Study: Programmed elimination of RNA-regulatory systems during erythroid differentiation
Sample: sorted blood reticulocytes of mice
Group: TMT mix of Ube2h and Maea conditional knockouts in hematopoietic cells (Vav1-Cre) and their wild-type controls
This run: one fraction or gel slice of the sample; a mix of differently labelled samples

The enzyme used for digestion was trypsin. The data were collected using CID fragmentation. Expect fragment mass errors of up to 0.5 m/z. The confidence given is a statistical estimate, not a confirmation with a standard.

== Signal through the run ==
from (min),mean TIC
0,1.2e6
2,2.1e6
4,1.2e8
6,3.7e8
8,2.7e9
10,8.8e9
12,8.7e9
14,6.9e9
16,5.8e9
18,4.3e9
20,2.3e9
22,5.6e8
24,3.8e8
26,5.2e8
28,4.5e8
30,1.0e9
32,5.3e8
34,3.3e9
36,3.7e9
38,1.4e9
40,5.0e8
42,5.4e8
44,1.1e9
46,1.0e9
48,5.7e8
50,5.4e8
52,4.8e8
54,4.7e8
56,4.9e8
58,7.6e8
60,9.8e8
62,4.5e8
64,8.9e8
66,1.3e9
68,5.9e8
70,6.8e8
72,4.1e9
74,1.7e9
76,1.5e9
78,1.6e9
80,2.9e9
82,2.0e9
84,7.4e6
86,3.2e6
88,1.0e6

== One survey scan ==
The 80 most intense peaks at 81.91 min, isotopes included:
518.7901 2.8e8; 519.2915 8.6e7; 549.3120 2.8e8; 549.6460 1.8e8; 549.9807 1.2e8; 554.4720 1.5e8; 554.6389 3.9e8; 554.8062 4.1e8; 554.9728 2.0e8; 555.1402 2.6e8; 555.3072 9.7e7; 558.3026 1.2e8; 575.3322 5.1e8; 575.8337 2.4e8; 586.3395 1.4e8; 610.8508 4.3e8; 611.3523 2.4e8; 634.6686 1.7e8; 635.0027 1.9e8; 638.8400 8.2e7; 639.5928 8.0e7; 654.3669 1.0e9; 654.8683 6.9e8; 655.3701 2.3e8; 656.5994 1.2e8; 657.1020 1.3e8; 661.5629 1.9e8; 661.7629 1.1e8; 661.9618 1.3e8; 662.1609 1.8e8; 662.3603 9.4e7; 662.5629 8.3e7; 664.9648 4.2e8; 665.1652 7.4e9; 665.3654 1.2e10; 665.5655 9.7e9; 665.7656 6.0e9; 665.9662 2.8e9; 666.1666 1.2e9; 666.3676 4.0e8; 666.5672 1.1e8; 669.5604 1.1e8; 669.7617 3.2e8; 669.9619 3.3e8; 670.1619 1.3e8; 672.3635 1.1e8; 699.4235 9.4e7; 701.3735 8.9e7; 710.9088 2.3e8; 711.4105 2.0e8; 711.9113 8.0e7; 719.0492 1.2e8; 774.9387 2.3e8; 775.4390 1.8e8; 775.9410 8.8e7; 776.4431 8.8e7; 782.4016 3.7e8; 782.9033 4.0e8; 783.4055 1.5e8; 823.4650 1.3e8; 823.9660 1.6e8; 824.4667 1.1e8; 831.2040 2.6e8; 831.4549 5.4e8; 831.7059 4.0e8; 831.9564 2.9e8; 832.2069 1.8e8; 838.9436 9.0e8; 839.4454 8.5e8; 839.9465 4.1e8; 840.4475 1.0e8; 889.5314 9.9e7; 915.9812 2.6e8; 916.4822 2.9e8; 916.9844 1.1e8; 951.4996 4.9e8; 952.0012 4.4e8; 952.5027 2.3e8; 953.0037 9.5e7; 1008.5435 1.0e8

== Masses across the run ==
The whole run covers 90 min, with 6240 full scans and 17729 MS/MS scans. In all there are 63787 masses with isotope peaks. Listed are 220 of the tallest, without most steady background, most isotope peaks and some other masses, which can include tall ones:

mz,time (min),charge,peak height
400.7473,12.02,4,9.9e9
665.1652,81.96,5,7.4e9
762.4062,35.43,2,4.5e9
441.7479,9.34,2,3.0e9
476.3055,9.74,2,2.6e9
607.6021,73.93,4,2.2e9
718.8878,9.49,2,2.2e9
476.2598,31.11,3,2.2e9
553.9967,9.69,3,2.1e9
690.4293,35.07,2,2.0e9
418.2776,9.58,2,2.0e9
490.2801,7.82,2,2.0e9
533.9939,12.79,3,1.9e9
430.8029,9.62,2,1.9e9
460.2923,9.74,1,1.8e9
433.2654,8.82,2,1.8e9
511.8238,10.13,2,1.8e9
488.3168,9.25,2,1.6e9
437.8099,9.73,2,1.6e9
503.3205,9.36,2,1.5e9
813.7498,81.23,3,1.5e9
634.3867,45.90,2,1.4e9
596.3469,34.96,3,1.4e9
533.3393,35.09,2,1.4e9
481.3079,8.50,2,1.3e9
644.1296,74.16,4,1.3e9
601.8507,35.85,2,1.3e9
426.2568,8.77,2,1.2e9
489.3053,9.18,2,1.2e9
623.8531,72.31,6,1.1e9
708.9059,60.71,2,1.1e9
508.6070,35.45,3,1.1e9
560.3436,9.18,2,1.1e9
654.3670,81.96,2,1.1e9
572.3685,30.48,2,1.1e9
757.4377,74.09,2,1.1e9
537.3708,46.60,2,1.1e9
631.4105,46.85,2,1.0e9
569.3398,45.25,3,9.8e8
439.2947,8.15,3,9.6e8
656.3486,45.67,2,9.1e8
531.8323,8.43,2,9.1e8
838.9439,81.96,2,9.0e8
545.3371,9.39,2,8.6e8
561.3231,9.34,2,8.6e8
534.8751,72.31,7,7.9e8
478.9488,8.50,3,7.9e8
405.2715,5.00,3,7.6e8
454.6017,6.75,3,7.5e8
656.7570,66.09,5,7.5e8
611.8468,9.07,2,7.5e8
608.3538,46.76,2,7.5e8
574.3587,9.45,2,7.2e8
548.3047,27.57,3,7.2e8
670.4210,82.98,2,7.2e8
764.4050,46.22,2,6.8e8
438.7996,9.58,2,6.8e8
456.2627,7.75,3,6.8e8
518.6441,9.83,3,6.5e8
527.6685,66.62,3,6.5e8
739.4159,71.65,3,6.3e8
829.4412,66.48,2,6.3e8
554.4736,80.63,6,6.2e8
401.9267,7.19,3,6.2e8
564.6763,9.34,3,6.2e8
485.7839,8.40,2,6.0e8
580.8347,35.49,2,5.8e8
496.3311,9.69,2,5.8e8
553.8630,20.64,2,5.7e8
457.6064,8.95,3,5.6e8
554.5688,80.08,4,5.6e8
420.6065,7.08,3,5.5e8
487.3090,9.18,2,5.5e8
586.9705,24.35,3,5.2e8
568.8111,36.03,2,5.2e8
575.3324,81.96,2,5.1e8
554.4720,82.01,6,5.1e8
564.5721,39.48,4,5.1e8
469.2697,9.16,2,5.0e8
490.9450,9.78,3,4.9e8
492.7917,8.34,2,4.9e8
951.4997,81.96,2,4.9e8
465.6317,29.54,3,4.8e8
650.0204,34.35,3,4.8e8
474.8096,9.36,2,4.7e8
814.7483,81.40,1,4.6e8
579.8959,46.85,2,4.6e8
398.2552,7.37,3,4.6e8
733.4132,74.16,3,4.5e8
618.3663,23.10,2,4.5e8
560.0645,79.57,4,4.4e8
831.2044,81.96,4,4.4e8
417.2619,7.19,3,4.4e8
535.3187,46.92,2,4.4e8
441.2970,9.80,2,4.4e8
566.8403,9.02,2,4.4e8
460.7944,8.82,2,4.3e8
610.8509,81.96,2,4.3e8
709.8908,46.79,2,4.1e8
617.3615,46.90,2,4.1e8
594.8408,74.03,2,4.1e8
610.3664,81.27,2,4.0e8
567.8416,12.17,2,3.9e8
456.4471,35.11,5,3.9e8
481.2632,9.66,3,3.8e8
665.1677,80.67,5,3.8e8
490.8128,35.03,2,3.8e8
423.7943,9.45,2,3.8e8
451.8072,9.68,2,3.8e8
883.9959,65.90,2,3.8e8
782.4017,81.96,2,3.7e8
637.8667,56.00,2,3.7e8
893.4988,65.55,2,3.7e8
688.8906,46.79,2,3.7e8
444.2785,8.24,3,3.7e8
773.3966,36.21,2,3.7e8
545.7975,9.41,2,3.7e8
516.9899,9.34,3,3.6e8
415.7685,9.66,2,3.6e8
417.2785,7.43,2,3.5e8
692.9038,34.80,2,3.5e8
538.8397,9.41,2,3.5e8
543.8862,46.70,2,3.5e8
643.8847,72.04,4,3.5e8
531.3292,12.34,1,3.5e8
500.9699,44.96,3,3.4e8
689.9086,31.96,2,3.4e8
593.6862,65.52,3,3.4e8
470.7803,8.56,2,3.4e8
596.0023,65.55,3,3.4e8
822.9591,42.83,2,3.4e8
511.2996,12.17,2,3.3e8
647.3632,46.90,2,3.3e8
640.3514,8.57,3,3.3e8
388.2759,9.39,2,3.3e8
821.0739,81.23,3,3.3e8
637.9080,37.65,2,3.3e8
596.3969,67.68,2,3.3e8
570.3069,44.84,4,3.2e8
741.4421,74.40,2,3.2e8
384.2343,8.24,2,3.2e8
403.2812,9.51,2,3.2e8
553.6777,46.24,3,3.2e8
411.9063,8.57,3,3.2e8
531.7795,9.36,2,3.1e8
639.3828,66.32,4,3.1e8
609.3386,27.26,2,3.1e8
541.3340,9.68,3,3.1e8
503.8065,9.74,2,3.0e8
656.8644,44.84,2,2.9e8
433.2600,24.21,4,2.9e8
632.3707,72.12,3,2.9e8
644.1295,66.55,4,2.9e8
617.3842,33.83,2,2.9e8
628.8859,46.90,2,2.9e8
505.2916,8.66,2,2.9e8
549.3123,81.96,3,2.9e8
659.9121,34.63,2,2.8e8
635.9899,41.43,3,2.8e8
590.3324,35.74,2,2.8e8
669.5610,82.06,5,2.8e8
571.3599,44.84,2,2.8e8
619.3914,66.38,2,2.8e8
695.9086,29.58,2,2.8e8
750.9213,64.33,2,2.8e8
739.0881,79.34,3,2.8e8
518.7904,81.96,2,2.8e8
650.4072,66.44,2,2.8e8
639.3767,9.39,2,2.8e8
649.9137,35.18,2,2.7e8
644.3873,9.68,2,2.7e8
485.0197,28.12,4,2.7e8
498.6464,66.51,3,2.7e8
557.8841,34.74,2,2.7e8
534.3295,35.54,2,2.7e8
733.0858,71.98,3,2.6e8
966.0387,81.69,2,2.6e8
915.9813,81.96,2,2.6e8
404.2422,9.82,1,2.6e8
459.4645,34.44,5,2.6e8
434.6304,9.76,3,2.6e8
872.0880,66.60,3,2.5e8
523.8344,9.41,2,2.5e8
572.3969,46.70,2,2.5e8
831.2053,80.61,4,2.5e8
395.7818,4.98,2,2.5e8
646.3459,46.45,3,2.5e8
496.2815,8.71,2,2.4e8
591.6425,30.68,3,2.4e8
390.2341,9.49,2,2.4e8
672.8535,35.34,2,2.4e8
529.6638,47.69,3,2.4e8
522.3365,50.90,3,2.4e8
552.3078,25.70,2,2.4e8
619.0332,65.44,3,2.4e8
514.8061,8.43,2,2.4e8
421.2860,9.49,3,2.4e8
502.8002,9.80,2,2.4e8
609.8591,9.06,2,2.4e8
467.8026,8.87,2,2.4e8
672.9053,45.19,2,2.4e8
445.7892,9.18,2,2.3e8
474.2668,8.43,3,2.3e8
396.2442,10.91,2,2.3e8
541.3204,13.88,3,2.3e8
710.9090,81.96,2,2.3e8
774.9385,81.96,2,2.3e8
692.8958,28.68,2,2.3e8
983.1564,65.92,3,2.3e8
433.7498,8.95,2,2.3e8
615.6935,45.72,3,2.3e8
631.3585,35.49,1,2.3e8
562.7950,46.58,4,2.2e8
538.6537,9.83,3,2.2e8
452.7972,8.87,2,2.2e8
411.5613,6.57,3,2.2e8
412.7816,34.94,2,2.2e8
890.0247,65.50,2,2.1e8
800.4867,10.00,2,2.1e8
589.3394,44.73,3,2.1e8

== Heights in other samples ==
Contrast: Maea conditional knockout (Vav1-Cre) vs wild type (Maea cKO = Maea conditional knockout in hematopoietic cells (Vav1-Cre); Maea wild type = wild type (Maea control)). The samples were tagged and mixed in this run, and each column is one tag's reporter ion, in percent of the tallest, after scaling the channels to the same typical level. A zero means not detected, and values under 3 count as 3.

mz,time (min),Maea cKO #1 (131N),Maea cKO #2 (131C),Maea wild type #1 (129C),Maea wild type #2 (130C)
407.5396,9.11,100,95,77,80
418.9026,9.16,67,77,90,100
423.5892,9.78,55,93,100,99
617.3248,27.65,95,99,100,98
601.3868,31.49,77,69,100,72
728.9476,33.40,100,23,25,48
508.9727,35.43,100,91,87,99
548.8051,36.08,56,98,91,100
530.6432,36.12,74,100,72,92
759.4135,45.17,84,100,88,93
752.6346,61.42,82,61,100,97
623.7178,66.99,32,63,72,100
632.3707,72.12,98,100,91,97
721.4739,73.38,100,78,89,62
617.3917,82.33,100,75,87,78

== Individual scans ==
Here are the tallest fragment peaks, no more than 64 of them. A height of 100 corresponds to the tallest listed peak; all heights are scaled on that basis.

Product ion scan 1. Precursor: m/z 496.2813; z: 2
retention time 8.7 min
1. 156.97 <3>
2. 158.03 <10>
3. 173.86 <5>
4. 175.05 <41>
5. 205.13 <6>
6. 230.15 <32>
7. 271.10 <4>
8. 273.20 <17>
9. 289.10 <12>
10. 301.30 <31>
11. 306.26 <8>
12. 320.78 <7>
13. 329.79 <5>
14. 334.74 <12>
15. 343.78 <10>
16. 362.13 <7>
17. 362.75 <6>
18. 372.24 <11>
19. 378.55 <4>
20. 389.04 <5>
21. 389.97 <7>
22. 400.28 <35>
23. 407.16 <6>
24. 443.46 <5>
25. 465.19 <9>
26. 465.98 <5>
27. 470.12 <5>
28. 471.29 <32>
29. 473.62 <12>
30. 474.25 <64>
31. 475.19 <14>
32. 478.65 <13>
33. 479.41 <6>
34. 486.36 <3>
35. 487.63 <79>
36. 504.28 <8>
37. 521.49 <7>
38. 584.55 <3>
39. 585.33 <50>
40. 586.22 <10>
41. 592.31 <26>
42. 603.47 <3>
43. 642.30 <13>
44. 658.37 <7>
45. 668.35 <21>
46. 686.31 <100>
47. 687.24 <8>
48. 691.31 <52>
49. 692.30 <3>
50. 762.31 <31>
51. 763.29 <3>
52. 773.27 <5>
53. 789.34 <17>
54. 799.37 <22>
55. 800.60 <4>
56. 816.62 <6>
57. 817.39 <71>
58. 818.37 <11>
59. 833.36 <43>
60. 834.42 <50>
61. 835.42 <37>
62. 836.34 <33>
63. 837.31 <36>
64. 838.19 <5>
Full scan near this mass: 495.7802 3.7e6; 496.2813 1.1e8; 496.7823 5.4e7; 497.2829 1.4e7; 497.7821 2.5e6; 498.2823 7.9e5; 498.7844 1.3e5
Shortlist:
* [TMT6plex]-AVANTMR 99%
Fragment ions: 158.03 -> y1-17, 175.05 -> y1, 273.20 -> a1, 289.10 -> y2-17, 301.30 -> b1, 306.26 -> y2, 372.24 -> a2, 400.28 -> b2, 407.16 -> y3, 471.29 -> b3, 487.63 -> p-18^2, 504.28 -> y4-17, 585.33 -> b4, 586.22 -> b4+i, 592.31 -> y5, 658.37 -> a5, 668.35 -> b5-18, 686.31 -> b5, 687.24 -> b5+i, 691.31 -> y6, 692.30 -> y6+i, 799.37 -> b6-18, 817.39 -> b6, 818.37 -> b6+i

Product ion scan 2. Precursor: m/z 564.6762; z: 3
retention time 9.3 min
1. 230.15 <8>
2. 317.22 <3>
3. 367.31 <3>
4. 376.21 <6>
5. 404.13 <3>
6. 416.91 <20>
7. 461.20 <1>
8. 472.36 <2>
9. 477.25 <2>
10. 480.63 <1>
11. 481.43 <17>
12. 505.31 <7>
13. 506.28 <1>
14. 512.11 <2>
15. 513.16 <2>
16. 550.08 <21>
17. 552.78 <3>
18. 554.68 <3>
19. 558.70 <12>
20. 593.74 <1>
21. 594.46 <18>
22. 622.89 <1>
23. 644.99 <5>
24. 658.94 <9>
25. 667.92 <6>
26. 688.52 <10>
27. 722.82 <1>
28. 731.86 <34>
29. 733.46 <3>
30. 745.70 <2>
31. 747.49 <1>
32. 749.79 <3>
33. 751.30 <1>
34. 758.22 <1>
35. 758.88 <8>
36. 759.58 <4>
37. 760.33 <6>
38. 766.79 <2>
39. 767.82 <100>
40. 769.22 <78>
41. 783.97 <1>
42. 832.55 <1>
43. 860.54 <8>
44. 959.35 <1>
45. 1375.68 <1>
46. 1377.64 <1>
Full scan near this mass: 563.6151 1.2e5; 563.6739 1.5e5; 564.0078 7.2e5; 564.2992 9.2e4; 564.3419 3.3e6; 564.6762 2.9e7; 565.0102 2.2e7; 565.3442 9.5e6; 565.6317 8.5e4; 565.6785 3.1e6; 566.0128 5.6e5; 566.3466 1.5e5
Shortlist:
* [TMT6plex]-SSTPEEVK[TMT6plex]K[TMT6plex] 99%
Fragment ions: 317.22 -> b1, 367.31 -> y2^2, 404.13 -> b2, 416.91 -> y3^2, 472.36 -> y4-18^2, 481.43 -> y4^2, 505.31 -> b3, 506.28 -> b3+i, 558.70 -> p-18^3, 594.46 -> y6^2, 644.99 -> y7^2, 658.94 -> b8^2, 688.52 -> y8^2, 733.46 -> y2, 860.54 -> b6

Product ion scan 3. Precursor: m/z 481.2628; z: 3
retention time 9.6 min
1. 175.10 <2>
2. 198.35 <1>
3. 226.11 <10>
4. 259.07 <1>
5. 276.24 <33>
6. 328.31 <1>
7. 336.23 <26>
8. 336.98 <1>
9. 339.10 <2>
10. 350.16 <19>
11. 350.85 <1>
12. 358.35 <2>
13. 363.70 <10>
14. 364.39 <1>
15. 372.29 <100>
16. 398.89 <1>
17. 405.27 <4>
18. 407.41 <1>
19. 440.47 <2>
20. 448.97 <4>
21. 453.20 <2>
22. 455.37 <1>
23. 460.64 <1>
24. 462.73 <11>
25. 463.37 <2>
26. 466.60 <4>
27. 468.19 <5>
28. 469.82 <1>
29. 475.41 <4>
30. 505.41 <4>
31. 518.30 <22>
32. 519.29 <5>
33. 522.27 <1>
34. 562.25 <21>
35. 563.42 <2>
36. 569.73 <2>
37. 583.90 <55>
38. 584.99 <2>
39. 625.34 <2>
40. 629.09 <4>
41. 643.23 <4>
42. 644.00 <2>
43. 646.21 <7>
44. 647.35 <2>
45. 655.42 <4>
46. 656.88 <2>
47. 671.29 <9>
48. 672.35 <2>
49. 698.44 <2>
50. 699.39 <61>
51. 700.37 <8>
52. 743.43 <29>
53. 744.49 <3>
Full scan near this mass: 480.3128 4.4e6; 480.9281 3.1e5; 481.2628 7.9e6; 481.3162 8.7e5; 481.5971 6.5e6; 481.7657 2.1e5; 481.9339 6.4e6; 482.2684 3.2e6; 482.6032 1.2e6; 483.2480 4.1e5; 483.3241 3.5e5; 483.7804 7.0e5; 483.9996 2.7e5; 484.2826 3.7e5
Shortlist:
* [TMT6plex]-QFGHPQIETR 99%
Fragment ions: 276.24 -> y2, 350.16 -> b4^2, 358.35 -> b1, 372.29 -> y6^2, 405.27 -> y3, 462.73 -> b6^2, 505.41 -> b2, 518.30 -> y4, 562.25 -> b3, 563.42 -> b3+i, 583.90 -> b8^2, 625.34 -> b9-18^2, 699.39 -> b4, 700.37 -> b4+i, 743.43 -> y6, 744.49 -> y6+i

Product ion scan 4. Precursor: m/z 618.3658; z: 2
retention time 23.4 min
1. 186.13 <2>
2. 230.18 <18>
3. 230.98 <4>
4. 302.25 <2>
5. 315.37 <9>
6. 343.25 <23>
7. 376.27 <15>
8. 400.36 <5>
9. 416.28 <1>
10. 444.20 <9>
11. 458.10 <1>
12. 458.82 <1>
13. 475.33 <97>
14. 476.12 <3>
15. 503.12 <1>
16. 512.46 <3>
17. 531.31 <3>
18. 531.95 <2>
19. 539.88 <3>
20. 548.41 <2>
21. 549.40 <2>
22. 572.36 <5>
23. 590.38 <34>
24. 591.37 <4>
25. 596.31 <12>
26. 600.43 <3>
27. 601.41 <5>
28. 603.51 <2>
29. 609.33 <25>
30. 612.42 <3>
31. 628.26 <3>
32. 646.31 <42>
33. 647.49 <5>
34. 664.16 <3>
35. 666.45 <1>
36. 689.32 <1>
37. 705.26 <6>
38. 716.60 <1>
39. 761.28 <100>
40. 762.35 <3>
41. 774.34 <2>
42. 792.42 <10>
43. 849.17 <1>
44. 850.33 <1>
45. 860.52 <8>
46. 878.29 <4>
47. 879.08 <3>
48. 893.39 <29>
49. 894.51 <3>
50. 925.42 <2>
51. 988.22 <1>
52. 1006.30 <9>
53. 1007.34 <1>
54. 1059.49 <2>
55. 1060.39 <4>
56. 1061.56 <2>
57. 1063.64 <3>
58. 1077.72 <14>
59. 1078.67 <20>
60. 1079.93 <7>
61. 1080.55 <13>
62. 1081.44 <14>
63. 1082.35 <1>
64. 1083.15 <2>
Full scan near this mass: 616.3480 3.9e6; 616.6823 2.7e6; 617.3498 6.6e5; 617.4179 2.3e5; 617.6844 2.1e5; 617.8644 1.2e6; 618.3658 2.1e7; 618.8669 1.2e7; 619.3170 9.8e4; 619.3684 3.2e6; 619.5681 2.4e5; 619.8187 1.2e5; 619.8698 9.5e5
Shortlist:
* [TMT6plex]-LTSDDVK[TMT6plex] 99%
Fragment ions: 315.37 -> a1, 343.25 -> b1, 376.27 -> y1, 416.28 -> a2, 444.20 -> b2, 475.33 -> y2, 531.31 -> b3, 572.36 -> y3-18, 590.38 -> y3, 591.37 -> y3+i, 609.33 -> p-18^2, 628.26 -> b4-18, 646.31 -> b4, 647.49 -> b4+i, 705.26 -> y4, 761.28 -> b5, 762.35 -> b5+i, 792.42 -> y5, 860.52 -> b6, 893.39 -> y6, 894.51 -> y6+i

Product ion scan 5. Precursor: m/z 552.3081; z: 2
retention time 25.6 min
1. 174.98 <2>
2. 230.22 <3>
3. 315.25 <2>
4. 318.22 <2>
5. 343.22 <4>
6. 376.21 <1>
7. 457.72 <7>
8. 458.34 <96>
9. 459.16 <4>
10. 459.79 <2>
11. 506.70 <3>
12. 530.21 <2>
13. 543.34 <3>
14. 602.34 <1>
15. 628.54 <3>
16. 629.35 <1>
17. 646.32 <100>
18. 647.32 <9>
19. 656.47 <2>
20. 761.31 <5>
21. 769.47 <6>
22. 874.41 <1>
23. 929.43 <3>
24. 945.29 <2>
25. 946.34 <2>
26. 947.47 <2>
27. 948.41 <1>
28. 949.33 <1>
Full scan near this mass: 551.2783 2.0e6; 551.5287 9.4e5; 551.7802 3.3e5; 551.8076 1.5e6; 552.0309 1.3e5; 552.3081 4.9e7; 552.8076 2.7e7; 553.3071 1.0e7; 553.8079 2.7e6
Shortlist:
* [TMT6plex]-IDPTLC[Carbamidomethyl]R 98%
Fragment ions: 174.98 -> y1, 315.25 -> a1, 318.22 -> y2-17, 343.22 -> b1, 458.34 -> b2, 459.16 -> b2+i, 543.34 -> p-18^2, 646.32 -> y5, 647.32 -> y5+i, 656.47 -> b4, 761.31 -> y6, 769.47 -> b5, 929.43 -> b6

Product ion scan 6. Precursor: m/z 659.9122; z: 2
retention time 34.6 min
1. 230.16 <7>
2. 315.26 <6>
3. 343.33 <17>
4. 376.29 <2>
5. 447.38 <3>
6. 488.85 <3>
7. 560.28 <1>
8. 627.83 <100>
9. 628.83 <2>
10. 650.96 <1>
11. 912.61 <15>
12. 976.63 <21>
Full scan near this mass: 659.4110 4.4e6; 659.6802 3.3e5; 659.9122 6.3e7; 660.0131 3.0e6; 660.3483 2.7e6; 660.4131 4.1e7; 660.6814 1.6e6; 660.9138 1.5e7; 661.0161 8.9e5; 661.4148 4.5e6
Shortlist:
* [TMT6plex]-IPAM[Oxidation]TIAK[TMT6plex] 99%
Fragment ions: 315.26 -> a1, 343.33 -> b1, 376.29 -> y1, 447.38 -> y2, 488.85 -> y7^2, 976.63 -> y7

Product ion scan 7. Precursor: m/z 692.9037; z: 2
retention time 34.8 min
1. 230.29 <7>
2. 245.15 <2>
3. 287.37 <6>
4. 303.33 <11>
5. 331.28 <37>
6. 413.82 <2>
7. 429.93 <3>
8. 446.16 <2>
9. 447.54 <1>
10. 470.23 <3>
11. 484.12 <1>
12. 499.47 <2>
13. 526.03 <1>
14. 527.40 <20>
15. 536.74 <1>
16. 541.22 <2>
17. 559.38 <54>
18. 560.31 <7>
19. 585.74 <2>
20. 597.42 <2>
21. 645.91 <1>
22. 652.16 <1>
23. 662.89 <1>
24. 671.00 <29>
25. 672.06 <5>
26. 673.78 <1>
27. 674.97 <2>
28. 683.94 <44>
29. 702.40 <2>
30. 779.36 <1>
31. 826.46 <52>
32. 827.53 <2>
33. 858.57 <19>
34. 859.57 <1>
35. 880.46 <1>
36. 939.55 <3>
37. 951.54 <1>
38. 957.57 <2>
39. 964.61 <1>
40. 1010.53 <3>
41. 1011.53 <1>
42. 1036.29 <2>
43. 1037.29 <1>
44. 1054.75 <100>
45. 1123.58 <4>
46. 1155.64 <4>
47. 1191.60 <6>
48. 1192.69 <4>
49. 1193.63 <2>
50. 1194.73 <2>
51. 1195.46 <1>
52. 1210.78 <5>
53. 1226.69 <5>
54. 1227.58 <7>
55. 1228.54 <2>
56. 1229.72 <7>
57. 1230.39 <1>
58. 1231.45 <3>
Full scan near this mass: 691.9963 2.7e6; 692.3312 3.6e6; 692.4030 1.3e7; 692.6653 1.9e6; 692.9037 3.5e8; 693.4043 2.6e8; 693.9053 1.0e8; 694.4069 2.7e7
Shortlist:
* [TMT6plex]-TPVPSDIAISR 99%
Fragment ions: 303.33 -> a1, 331.28 -> b1, 429.93 -> y8^2, 499.47 -> a3, 527.40 -> b3, 559.38 -> y5, 560.31 -> y5+i, 683.94 -> p-18^2, 826.46 -> b6, 827.53 -> b6+i, 858.57 -> y8, 859.57 -> y8+i, 1010.53 -> b8, 1011.53 -> b8+i, 1054.75 -> y10, 1123.58 -> b9, 1210.78 -> b10

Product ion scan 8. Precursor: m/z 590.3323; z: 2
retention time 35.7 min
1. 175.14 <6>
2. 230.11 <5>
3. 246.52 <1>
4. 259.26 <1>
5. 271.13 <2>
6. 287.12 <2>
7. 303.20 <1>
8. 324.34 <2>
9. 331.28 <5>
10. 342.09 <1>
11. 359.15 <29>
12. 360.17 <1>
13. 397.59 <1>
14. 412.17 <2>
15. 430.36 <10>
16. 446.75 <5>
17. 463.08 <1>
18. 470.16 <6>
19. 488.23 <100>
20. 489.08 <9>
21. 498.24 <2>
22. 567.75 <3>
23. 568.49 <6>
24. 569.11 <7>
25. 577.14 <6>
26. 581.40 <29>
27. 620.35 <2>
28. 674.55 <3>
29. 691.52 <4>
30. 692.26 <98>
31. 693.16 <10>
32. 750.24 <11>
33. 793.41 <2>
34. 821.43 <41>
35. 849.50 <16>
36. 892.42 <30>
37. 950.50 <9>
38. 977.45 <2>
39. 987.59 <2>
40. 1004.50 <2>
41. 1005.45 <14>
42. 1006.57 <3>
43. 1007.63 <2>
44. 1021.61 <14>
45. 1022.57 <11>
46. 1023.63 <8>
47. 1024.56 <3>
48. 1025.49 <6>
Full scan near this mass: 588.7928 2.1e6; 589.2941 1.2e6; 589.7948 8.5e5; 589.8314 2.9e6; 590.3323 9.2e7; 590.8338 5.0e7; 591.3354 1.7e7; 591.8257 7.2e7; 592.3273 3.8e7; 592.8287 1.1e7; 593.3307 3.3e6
Shortlist:
* [TMT6plex]-TVFDEAIR 99%
Fragment ions: 175.14 -> y1, 271.13 -> y2-17, 331.28 -> b1, 359.15 -> y3, 360.17 -> y3+i, 430.36 -> b2, 470.16 -> y4-18, 488.23 -> y4, 489.08 -> y4+i, 577.14 -> b3, 581.40 -> p-18^2, 692.26 -> b4, 693.16 -> b4+i, 750.24 -> y6, 793.41 -> a5, 821.43 -> b5, 849.50 -> y7, 892.42 -> b6, 977.45 -> a7, 1005.45 -> b7, 1006.57 -> b7+i

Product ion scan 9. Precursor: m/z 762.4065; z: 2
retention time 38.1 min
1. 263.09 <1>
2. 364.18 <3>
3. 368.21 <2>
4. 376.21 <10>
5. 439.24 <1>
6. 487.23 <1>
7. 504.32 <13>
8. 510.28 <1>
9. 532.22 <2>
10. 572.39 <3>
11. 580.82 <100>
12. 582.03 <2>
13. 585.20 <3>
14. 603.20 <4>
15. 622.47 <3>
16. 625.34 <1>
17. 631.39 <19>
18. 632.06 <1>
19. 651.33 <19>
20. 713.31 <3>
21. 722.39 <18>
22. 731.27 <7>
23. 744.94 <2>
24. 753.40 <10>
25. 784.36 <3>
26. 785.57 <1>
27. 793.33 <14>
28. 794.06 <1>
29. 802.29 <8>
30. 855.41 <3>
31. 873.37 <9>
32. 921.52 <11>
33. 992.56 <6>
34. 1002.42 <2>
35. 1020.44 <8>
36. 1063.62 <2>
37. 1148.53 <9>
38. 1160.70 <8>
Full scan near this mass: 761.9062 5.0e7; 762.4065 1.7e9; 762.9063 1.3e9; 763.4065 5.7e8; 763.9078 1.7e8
Shortlist:
* DFTPAAQAAFQK[TMT6plex] 99%
Fragment ions: 263.09 -> b2, 364.18 -> b3, 376.21 -> y1, 504.32 -> y2, 532.22 -> b5, 580.82 -> y9^2, 585.20 -> b6-18, 603.20 -> b6, 622.47 -> y10-18^2, 631.39 -> y10^2, 651.33 -> y3, 713.31 -> b7-18, 722.39 -> y4, 731.27 -> b7, 753.40 -> p-18^2, 784.36 -> b8-18, 793.33 -> y5, 802.29 -> b8, 855.41 -> b9-18, 873.37 -> b9, 921.52 -> y6, 992.56 -> y7, 1002.42 -> b10-18, 1020.44 -> b10, 1148.53 -> b11, 1160.70 -> y9

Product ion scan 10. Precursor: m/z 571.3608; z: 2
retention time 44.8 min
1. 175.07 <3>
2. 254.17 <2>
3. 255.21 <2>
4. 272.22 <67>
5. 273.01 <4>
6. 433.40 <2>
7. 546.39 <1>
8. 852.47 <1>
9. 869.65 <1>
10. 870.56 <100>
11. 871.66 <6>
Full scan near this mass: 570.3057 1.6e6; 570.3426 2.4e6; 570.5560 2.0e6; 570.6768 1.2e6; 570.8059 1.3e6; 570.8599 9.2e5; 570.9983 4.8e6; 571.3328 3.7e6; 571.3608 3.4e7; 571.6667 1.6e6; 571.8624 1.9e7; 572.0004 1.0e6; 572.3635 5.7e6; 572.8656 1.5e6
Shortlist:
* [TMT6plex]-LLVVTDPR 90%
Fragment ions: 175.07 -> y1, 254.17 -> y2-18, 272.22 -> y2, 852.47 -> b6-18, 870.56 -> b6, 871.66 -> b6+i

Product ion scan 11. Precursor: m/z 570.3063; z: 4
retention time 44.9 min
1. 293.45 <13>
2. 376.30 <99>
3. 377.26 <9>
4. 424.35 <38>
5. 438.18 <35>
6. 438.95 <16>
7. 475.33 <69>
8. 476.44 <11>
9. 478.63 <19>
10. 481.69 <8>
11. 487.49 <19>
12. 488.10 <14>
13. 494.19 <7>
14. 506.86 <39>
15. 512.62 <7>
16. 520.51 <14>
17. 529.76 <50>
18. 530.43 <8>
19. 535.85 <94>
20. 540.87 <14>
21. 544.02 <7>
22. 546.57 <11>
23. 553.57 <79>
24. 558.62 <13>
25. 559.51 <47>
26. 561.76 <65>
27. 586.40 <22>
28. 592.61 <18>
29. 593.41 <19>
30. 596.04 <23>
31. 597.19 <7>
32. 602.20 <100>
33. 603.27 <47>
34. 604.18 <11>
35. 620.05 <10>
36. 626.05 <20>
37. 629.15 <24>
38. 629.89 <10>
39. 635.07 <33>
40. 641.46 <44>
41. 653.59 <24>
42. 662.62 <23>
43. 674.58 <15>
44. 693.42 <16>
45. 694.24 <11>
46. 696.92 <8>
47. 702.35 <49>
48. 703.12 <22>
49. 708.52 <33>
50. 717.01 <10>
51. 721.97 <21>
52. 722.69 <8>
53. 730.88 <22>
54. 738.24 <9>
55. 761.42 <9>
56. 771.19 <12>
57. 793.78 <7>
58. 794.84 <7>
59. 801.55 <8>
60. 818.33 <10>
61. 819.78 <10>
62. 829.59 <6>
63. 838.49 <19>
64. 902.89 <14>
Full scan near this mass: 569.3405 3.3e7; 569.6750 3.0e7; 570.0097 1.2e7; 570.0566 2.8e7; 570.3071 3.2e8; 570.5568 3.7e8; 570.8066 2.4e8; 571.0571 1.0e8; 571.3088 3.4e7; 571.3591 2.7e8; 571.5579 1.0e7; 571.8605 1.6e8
Shortlist:
* [TMT6plex]-TYFPHFDVSHGSAQVK[TMT6plex] 99%
Fragment ions: 376.30 -> y1, 377.26 -> y1+i, 438.18 -> b5^2, 475.33 -> y2, 476.44 -> y2+i, 494.19 -> b2, 506.86 -> b11^3, 535.85 -> b12^3, 559.51 -> b13^3, 586.40 -> y3-17, 602.20 -> b14^3, 629.15 -> y10^2, 635.07 -> b15^3, 641.46 -> b3, 662.62 -> b9^2, 674.58 -> y4, 702.35 -> y11^2, 730.88 -> b10^2, 738.24 -> b4, 761.42 -> y5, 771.19 -> y12^2, 818.33 -> y6, 819.78 -> y13^2, 829.59 -> b13-18^2, 838.49 -> b13^2

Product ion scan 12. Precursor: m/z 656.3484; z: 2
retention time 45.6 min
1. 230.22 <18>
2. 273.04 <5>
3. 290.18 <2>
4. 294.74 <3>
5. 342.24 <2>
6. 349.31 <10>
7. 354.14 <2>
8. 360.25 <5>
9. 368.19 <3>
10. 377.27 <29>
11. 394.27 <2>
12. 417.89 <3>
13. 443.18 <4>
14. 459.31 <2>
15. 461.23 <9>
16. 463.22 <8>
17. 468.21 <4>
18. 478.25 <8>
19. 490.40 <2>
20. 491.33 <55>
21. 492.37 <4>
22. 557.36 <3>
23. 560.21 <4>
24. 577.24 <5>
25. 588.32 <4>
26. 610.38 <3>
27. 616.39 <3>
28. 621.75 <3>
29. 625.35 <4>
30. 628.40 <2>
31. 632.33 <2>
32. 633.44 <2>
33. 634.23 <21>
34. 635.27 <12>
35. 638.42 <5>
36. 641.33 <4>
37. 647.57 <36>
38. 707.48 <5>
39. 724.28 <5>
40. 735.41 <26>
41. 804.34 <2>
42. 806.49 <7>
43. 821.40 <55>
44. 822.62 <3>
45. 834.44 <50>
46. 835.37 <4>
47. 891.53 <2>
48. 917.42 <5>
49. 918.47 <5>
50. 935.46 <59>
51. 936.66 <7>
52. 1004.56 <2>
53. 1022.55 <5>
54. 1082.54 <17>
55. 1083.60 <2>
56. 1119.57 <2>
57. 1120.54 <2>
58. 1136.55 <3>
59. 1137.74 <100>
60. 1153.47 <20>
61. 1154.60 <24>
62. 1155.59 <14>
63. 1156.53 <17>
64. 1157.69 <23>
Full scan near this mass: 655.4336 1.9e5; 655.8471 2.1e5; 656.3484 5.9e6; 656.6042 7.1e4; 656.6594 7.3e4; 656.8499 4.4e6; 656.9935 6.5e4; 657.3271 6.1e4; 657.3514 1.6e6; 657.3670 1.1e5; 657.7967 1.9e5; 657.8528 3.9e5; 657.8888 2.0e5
Shortlist:
* [TMT6plex]-FNPFVTSDR 99%
Fragment ions: 273.04 -> y2-17, 290.18 -> y2, 349.31 -> a1, 360.25 -> y3-17, 377.27 -> b1 or y3, 461.23 -> y4-17, 463.22 -> a2, 468.21 -> y8^2, 478.25 -> y4, 491.33 -> b2, 492.37 -> b2+i, 577.24 -> y5, 588.32 -> b3, 647.57 -> p-18^2, 724.28 -> y6, 735.41 -> b4, 806.49 -> a5, 821.40 -> y7, 834.44 -> b5, 835.37 -> b5+i, 935.46 -> y8, 1004.56 -> b7-18, 1022.55 -> b7, 1119.57 -> b8-18, 1137.74 -> b8

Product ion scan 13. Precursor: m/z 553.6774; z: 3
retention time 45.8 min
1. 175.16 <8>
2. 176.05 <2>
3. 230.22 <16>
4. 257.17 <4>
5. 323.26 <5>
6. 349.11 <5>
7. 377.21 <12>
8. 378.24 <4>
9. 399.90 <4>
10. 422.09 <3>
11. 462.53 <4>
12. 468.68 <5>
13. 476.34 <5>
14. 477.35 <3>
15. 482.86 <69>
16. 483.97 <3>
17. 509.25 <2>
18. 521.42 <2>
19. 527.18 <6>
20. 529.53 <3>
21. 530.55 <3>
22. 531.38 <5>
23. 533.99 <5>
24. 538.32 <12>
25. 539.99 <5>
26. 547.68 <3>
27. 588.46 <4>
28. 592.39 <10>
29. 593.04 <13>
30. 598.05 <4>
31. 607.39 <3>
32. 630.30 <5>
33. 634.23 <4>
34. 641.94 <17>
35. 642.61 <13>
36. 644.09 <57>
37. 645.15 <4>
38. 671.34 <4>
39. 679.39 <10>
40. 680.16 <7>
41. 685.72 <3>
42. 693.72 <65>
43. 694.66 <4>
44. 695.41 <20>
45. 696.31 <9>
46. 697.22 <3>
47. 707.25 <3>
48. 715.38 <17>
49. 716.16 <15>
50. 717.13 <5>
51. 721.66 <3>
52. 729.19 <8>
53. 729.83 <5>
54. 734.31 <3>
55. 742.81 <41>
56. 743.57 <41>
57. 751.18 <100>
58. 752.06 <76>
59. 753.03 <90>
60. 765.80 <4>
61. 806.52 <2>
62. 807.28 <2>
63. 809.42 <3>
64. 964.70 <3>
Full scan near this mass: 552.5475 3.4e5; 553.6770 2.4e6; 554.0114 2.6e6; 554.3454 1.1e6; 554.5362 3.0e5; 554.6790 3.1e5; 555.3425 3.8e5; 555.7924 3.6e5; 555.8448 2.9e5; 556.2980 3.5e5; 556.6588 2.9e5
Shortlist:
* [TMT6plex]-FVMK[TMT6plex]PPQVVR 99%
Fragment ions: 175.16 -> y1, 257.17 -> y2-17, 377.21 -> b1, 378.24 -> b1+i, 476.34 -> b2, 482.86 -> b4^2, 531.38 -> b5^2, 592.39 -> y8^2, 607.39 -> b3, 641.94 -> y9^2, 644.09 -> b7^2, 693.72 -> b8^2, 695.41 -> y6, 696.31 -> y6+i, 742.81 -> b9^2, 964.70 -> b4

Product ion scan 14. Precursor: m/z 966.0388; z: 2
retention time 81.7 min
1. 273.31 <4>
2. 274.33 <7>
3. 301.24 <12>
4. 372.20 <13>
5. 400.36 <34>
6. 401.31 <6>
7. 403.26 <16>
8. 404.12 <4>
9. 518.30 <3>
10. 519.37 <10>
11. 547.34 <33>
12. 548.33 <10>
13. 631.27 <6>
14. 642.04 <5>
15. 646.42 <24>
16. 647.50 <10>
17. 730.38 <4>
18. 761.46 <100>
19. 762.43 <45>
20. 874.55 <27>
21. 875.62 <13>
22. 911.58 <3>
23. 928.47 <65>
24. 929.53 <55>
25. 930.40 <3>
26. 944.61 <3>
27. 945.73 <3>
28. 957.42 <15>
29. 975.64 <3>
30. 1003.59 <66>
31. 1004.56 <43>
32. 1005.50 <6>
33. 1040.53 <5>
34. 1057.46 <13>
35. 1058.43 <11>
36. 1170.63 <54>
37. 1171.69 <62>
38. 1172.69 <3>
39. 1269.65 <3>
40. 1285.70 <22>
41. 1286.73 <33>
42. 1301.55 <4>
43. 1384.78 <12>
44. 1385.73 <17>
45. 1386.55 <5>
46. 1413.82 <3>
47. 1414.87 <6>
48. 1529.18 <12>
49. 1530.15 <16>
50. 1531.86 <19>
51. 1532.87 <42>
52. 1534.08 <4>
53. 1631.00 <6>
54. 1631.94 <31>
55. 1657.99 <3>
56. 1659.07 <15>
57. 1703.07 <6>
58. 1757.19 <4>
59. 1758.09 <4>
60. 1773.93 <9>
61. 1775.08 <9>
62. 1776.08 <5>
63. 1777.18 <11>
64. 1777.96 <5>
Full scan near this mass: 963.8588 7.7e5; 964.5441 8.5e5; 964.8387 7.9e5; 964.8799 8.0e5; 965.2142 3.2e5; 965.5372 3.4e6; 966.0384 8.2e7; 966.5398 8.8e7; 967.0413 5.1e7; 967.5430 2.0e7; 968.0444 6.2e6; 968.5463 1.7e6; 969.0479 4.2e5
Shortlist:
* [TMT6plex]-AVFVDLEPTVIDEVR 99%
Fragment ions: 273.31 -> a1, 274.33 -> y2, 301.24 -> b1, 372.20 -> a2, 400.36 -> b2, 401.31 -> b2+i, 403.26 -> y3, 404.12 -> y3+i, 518.30 -> y4, 519.37 -> a3, 547.34 -> b3, 548.33 -> b3+i, 631.27 -> y5, 646.42 -> b4, 647.50 -> b4+i, 730.38 -> y6, 761.46 -> b5, 762.43 -> b5+i, 874.55 -> b6, 875.62 -> b6+i, 911.58 -> y8-17, 928.47 -> y8, 975.64 -> a7, 1003.59 -> b7, 1004.56 -> b7+i, 1040.53 -> y9-17, 1057.46 -> y9, 1058.43 -> y9+i, 1170.63 -> y10, 1285.70 -> y11, 1384.78 -> y12, 1413.82 -> b11, 1531.86 -> y13, 1631.00 -> y14, 1657.99 -> b13

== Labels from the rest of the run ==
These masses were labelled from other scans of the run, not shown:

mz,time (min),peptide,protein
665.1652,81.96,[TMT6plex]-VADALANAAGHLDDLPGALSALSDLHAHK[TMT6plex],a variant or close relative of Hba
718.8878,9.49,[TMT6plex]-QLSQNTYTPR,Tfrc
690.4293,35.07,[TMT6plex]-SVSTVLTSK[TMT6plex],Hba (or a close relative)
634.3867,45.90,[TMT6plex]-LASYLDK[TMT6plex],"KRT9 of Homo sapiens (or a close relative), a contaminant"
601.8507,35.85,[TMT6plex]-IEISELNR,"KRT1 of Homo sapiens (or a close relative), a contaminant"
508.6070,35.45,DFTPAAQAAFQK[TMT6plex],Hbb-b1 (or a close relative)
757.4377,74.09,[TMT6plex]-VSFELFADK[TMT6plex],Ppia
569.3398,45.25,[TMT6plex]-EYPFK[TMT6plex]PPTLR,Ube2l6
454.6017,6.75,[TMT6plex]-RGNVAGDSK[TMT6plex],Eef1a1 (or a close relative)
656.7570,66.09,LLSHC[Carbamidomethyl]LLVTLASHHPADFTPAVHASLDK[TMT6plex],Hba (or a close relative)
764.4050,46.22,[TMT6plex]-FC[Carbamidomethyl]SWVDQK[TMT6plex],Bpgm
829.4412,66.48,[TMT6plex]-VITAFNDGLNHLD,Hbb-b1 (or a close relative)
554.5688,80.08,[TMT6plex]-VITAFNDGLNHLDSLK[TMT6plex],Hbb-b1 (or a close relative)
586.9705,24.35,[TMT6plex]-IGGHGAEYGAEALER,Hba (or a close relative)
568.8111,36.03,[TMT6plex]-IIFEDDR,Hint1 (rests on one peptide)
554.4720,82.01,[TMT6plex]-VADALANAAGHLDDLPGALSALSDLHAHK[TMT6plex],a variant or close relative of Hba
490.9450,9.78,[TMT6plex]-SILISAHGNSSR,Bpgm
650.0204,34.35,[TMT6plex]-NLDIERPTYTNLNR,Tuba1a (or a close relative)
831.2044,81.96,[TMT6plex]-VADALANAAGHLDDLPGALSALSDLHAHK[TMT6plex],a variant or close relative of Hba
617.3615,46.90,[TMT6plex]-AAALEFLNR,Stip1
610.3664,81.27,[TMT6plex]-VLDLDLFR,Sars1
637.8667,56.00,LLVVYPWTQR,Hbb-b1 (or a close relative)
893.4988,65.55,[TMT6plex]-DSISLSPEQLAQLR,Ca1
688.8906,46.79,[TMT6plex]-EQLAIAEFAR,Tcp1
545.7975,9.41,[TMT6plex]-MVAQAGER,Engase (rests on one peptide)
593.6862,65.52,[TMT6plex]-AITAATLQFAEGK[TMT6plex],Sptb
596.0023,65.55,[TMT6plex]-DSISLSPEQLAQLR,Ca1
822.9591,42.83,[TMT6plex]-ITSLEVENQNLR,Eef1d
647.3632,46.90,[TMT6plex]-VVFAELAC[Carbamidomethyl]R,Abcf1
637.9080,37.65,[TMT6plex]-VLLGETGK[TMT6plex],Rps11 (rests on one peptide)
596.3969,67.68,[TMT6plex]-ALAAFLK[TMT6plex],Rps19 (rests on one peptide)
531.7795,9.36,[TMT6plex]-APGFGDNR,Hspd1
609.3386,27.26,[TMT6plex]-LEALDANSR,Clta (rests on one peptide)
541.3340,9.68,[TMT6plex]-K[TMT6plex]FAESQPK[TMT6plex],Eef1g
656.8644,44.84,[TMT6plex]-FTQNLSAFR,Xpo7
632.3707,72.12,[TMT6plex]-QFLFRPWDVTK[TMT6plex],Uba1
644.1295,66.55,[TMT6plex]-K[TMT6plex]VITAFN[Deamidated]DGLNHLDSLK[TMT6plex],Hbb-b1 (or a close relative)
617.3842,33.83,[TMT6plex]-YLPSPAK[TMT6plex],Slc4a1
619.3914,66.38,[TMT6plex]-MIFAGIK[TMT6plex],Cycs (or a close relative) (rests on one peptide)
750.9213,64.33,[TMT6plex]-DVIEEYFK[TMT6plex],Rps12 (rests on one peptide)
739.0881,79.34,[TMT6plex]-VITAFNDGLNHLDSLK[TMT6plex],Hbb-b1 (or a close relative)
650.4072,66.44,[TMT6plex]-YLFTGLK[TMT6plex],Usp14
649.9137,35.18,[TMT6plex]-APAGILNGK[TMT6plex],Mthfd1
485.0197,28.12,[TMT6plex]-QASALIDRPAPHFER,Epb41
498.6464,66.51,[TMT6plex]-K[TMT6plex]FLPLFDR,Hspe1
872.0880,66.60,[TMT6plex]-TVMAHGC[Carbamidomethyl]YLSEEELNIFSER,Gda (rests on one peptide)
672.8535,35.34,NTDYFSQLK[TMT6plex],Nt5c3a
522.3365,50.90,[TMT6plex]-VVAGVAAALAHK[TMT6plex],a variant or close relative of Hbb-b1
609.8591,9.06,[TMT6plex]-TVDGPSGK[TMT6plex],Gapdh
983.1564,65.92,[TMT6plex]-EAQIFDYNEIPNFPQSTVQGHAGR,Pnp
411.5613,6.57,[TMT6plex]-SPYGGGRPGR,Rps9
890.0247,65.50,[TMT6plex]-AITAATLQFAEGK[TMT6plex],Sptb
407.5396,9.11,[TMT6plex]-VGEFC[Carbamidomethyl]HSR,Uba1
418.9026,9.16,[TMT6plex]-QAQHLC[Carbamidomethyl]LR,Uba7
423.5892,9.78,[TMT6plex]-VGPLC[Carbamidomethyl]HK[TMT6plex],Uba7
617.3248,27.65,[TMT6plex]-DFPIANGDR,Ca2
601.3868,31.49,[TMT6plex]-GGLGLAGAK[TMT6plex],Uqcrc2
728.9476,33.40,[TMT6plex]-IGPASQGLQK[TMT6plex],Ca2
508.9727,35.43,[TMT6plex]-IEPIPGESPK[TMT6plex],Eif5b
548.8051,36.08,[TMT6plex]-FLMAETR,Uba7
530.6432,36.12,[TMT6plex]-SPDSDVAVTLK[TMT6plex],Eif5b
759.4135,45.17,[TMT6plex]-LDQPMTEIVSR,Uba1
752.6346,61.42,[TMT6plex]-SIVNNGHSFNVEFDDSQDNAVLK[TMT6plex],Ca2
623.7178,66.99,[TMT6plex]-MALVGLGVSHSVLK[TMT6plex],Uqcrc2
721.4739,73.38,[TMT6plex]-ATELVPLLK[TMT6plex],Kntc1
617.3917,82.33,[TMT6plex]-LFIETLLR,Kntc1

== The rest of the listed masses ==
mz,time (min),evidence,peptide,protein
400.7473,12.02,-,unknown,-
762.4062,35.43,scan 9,DFTPAAQAAFQK[TMT6plex],Hbb-b1 (or a close relative)
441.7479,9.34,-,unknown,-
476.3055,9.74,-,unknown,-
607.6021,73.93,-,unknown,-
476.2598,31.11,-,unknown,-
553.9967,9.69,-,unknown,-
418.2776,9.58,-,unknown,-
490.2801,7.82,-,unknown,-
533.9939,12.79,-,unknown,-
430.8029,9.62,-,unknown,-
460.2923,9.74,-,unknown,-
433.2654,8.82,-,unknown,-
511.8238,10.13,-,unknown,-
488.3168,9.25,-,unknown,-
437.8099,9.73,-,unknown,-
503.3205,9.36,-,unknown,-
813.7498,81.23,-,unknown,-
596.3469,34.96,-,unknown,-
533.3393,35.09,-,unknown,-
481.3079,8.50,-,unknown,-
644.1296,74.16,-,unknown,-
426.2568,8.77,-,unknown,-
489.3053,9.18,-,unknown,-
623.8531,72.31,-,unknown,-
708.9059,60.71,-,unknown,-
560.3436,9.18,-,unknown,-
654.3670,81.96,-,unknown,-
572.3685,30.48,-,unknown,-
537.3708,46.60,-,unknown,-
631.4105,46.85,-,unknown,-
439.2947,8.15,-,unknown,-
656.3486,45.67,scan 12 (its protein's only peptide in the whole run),[TMT6plex]-FNPFVTSDR,Rpl26 (or a close relative) (rests on one peptide)
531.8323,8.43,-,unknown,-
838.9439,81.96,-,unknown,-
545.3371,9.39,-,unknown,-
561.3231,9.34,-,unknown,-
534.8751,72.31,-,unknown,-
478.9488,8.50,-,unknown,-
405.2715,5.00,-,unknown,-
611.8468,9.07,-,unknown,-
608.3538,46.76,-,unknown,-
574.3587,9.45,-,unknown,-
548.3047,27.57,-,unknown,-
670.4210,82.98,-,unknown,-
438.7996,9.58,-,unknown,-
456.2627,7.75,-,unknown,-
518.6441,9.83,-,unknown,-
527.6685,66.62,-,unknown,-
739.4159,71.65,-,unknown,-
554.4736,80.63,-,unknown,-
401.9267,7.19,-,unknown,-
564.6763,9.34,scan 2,[TMT6plex]-SSTPEEVK[TMT6plex]K[TMT6plex],Cfl1
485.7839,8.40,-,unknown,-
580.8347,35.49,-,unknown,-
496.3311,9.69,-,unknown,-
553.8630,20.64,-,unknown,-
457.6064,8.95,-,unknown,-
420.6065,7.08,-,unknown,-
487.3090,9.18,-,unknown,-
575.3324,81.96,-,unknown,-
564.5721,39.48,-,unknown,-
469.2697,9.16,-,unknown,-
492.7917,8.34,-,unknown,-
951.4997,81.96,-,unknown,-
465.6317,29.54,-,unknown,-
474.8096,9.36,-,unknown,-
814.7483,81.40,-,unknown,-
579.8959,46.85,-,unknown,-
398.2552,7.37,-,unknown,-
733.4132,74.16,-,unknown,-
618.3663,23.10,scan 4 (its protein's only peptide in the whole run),[TMT6plex]-LTSDDVK[TMT6plex],HERC1 (or a close relative) (rests on one peptide)
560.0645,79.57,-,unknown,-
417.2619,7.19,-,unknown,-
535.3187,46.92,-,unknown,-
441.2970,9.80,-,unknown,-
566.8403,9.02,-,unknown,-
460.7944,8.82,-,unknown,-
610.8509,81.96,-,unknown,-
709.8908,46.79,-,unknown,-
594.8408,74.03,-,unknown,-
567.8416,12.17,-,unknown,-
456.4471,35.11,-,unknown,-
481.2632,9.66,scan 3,[TMT6plex]-QFGHPQIETR,Sptb
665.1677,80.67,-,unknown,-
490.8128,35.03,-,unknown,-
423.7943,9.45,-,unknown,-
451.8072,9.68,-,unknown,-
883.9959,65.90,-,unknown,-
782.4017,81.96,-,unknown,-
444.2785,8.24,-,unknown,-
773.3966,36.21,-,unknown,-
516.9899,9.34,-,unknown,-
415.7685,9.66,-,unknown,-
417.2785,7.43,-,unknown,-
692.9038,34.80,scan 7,[TMT6plex]-TPVPSDIAISR,Mthfd1
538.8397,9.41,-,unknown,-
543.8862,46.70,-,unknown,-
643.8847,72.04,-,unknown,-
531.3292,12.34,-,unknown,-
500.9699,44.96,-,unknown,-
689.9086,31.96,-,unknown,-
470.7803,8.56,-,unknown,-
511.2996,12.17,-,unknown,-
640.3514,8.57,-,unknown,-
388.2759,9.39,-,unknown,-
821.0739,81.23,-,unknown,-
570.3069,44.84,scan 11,[TMT6plex]-TYFPHFDVSHGSAQVK[TMT6plex],Hba (or a close relative)
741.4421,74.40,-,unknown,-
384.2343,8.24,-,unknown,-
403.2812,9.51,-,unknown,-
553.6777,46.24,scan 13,[TMT6plex]-FVMK[TMT6plex]PPQVVR,Eif2s2
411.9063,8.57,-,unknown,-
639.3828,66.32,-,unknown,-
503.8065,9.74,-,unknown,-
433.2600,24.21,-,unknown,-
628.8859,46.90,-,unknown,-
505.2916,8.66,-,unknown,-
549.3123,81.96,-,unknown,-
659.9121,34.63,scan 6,[TMT6plex]-IPAM[Oxidation]TIAK[TMT6plex],Hspd1
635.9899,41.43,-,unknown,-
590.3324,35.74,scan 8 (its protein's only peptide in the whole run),[TMT6plex]-TVFDEAIR,Rac1 (or a close relative) (rests on one peptide)
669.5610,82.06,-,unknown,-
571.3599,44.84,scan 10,[TMT6plex]-LLVVTDPR,Rpsa (or a close relative)
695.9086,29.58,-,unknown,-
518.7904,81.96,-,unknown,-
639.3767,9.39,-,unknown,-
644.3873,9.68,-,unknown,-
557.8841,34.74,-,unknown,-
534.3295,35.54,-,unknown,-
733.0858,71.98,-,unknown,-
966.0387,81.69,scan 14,[TMT6plex]-AVFVDLEPTVIDEVR,Tuba1a (or a close relative)
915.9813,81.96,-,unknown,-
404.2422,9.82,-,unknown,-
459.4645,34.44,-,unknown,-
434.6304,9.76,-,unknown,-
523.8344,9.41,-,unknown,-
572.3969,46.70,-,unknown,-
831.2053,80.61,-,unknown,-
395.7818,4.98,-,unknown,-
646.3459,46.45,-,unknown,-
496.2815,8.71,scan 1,[TMT6plex]-AVANTMR,Cct5
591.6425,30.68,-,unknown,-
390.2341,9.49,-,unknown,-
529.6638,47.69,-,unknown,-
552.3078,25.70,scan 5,[TMT6plex]-IDPTLC[Carbamidomethyl]R,Eif2s3x (or a close relative)
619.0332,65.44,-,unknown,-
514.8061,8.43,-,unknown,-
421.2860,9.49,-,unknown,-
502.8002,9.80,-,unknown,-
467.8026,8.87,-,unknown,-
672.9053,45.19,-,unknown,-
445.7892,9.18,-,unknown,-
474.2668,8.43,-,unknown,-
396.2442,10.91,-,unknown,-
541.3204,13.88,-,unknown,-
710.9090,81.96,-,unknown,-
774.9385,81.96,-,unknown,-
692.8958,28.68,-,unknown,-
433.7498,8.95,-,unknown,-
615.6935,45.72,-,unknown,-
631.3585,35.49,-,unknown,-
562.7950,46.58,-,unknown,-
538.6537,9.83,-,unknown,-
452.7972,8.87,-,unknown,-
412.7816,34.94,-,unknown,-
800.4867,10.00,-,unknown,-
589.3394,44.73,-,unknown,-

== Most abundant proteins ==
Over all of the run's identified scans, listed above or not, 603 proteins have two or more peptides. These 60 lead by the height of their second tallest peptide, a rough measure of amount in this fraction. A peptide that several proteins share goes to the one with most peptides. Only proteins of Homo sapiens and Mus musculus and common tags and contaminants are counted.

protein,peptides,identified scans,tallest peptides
"Hemoglobin subunit alpha (Hba, P01942)",24,47,2.0e9 7.5e8 5.2e8
"Elongation factor 1-alpha 1 (Eef1a1, P10126) (or a close relative)",10,13,1.0e9 7.5e8 1.0e8
"Hemoglobin subunit beta-1 (Hbb-b1, P02088)",25,118,4.5e9 6.3e8 5.6e8
"Bisphosphoglycerate mutase (Bpgm, P15327)",7,8,6.8e8 4.9e8 3.4e8
"60 kDa heat shock protein, mitochondrial (Hspd1, P63038)",10,11,3.1e8 2.8e8 1.2e8
"Exportin-7 (Xpo7, Q9EPK7)",7,15,2.9e8 2.7e8 1.6e7
"C-1-tetrahydrofolate synthase, cytoplasmic (Mthfd1, Q922D8)",4,4,3.5e8 2.7e8 1.8e7
"Tubulin alpha-1A chain (Tuba1a, P68369) (or a close relative)",4,5,4.8e8 2.6e8 9.4e5
"Spectrin beta chain, erythrocytic (Sptb, P15508)",16,21,3.8e8 2.1e8 1.8e8
"Keratin, type I cytoskeletal 9 (KRT9, P35527, Homo sapiens), a common contaminant",5,5,1.4e9 2.0e8 4.5e6
"Elongation factor 1-gamma (Eef1g, Q9D8N0)",2,2,3.1e8 2.0e8
"ATP-binding cassette sub-family F member 1 (Abcf1, Q6P542)",4,4,3.3e8 1.6e8 6.5e6
"Ankyrin-1 (Ank1, Q02357)",10,12,1.5e8 1.5e8 5.4e7
"Stress-induced-phosphoprotein 1 (Stip1, Q60864)",6,6,4.1e8 1.5e8 1.4e7
"Talin-1 (Tln1, P26039)",6,6,1.9e8 1.4e8 9.9e6
"(E3-independent) E2 ubiquitin-conjugating enzyme UBE2O (Ube2o, Q6ZPJ3)",13,20,2.4e8 1.2e8 9.9e7
"Catalase (Cat, P24270)",4,4,1.2e8 1.2e8 8.4e6
"Cofilin-1 (Cfl1, P18760)",2,3,6.2e8 1.1e8
"Acylamino-acid-releasing enzyme (Apeh, Q8R146)",5,9,1.2e8 1.0e8 3.2e7
"Aconitate hydratase, mitochondrial (Aco2, Q99KI0)",3,3,1.0e8 1.0e8 2.4e7
"Ubiquitin-like modifier-activating enzyme 1 (Uba1, Q02053)",6,9,2.9e8 9.4e7 8.3e7
"Eukaryotic translation initiation factor 3 subunit E (Eif3e, P60229)",7,13,1.3e8 9.1e7 4.9e7
"Porphobilinogen deaminase (Hmbs, P22907)",5,13,1.2e8 9.0e7 1.6e7
"Band 3 anion transport protein (Slc4a1, P04919)",12,17,2.9e8 8.4e7 6.4e7
"Glyceraldehyde-3-phosphate dehydrogenase (Gapdh, P16858)",5,12,2.4e8 7.9e7 4.2e7
"Thioredoxin-dependent peroxide reductase, mitochondrial (Prdx3, P20108)",3,5,1.5e8 7.3e7 4.2e6
"10 kDa heat shock protein, mitochondrial (Hspe1, Q64433)",4,5,2.7e8 6.8e7 3.9e7
"Valine--tRNA ligase (Vars1, Q9Z1Q9)",8,11,8.0e7 6.4e7 4.9e7
"Ubiquitin carboxyl-terminal hydrolase 14 (Usp14, Q9JMA1)",3,3,2.8e8 6.3e7 3.6e6
"Heat shock cognate 71 kDa protein (Hspa8, P63017)",7,8,8.0e7 6.1e7 3.2e7
"Protoporphyrinogen oxidase (Ppox, P51175)",5,6,1.1e8 6.0e7 2.7e7
"SEC14-like protein 2 (Sec14l2, Q99J08)",4,5,7.6e7 6.0e7 1.3e7
"ATP synthase F(1) complex catalytic subunit beta, mitochondrial (Atp5f1b, P56480)",2,5,3.5e8 5.4e7
"Protein disulfide-isomerase (P4hb, P09103)",2,2,5.2e7 4.9e7
"Small ribosomal subunit protein eS4 (Rps4x, P62702)",3,5,1.1e8 4.7e7 2.2e7
"26S proteasome non-ATPase regulatory subunit 14 (Psmd14, O35593)",2,2,1.1e8 4.6e7
"Proliferation-associated protein 2G4 (Pa2g4, P50580)",4,5,1.5e8 4.5e7 4.1e7
"Small ribosomal subunit protein uS4 (Rps9, Q6ZWN5)",4,4,2.2e8 4.5e7 1.5e7
"Transitional endoplasmic reticulum ATPase (Vcp, Q01853)",6,8,6.7e7 4.4e7 3.9e7
"Spectrin alpha chain, erythrocytic 1 (Spta1, P08032)",16,22,6.2e7 4.3e7 3.5e7
"Isoleucine--tRNA ligase, cytoplasmic (Iars1, Q8BU30)",4,6,4.8e7 4.3e7 2.5e7
"Structural maintenance of chromosomes protein 2 (Smc2, Q8CG48)",5,5,6.0e7 4.2e7 1.1e7
"Eukaryotic initiation factor 4A-I (Eif4a1, P60843)",6,11,1.5e8 4.1e7 4.0e7
"Protein 4.1 (Epb41, P48193)",5,6,2.7e8 4.1e7 2.2e7
"Calpastatin (Cast, P51125)",4,5,4.2e7 4.1e7 5.9e6
"Keratin, type II cytoskeletal 1 (KRT1, P04264, Homo sapiens), a common contaminant",8,11,1.3e9 3.8e7 2.7e7
"Ezrin (Ezr, P26040)",4,4,4.3e7 3.8e7 2.3e7
"ATP-binding cassette sub-family B member 10, mitochondrial (Abcb10, Q9JI39)",5,5,2.0e8 3.7e7 2.2e7
"Proteasome subunit beta type-1 (Psmb1, O09061)",3,4,5.8e7 3.7e7 1.8e5
"55 kDa erythrocyte membrane protein (Mpp1, P70290)",5,6,9.0e7 3.6e7 1.0e7
"Triosephosphate isomerase (Tpi1, P17751)",2,2,1.1e8 3.6e7
"Transketolase (Tkt, P40142)",4,4,3.8e7 3.5e7 5.1e6
"T-complex protein 1 subunit alpha (Tcp1, P11983)",3,3,3.7e8 3.5e7 1.7e6
"Uroporphyrinogen decarboxylase (Urod, P70697)",7,10,2.5e8 3.4e7 8.5e6
"Aldo-keto reductase family 1 member B1 (Akr1b1, P45376)",4,5,7.4e7 3.4e7 1.6e7
"26S proteasome non-ATPase regulatory subunit 13 (Psmd13, Q9WVJ2)",3,3,1.9e8 3.4e7 3.4e6
"Isoaspartyl peptidase/L-asparaginase (Asrgl1, Q8C0M9)",2,2,4.0e7 3.4e7
"Small ribosomal subunit protein eS8 (Rps8, P62242)",2,2,8.1e7 3.3e7
"Clathrin heavy chain 1 (Cltc, Q68FD5)",9,12,1.2e8 3.2e7 2.8e7
"Carbonic anhydrase 1 (Ca1, P13634)",4,5,3.4e8 3.2e7 3.7e5

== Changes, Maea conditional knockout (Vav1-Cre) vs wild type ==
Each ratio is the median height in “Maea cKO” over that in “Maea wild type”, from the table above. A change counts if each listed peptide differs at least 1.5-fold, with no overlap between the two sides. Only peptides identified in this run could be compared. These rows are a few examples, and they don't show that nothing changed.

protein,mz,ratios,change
"Kinetochore-associated protein 1 (Kntc1, Q8C3Y4)","617.3917, 721.4739","1.1, 1.2",not clearly different
"Ubiquitin-like modifier-activating enzyme 1 (Uba1, Q02053)","632.3707, 759.4135, 407.5396","1.1, 1, 1.2",not clearly different
"Eukaryotic translation initiation factor 5B (Eif5b, Q05D44)","508.9727, 530.6432","1, 1.1",not clearly different
"Carbonic anhydrase 2 (Ca2, P00920)","617.3248, 728.9476, 752.6346","0.98, 1.7, 0.73",not clearly different
"Ubiquitin-like modifier-activating enzyme 7 (Uba7, Q9DBK7)","548.8051, 418.9026, 423.5892","0.81, 0.76, 0.74",not clearly different
"Cytochrome b-c1 complex subunit 2, mitochondrial (Uqcrc2, Q9DB77)","601.3868, 623.7178","0.85, 0.55",not clearly different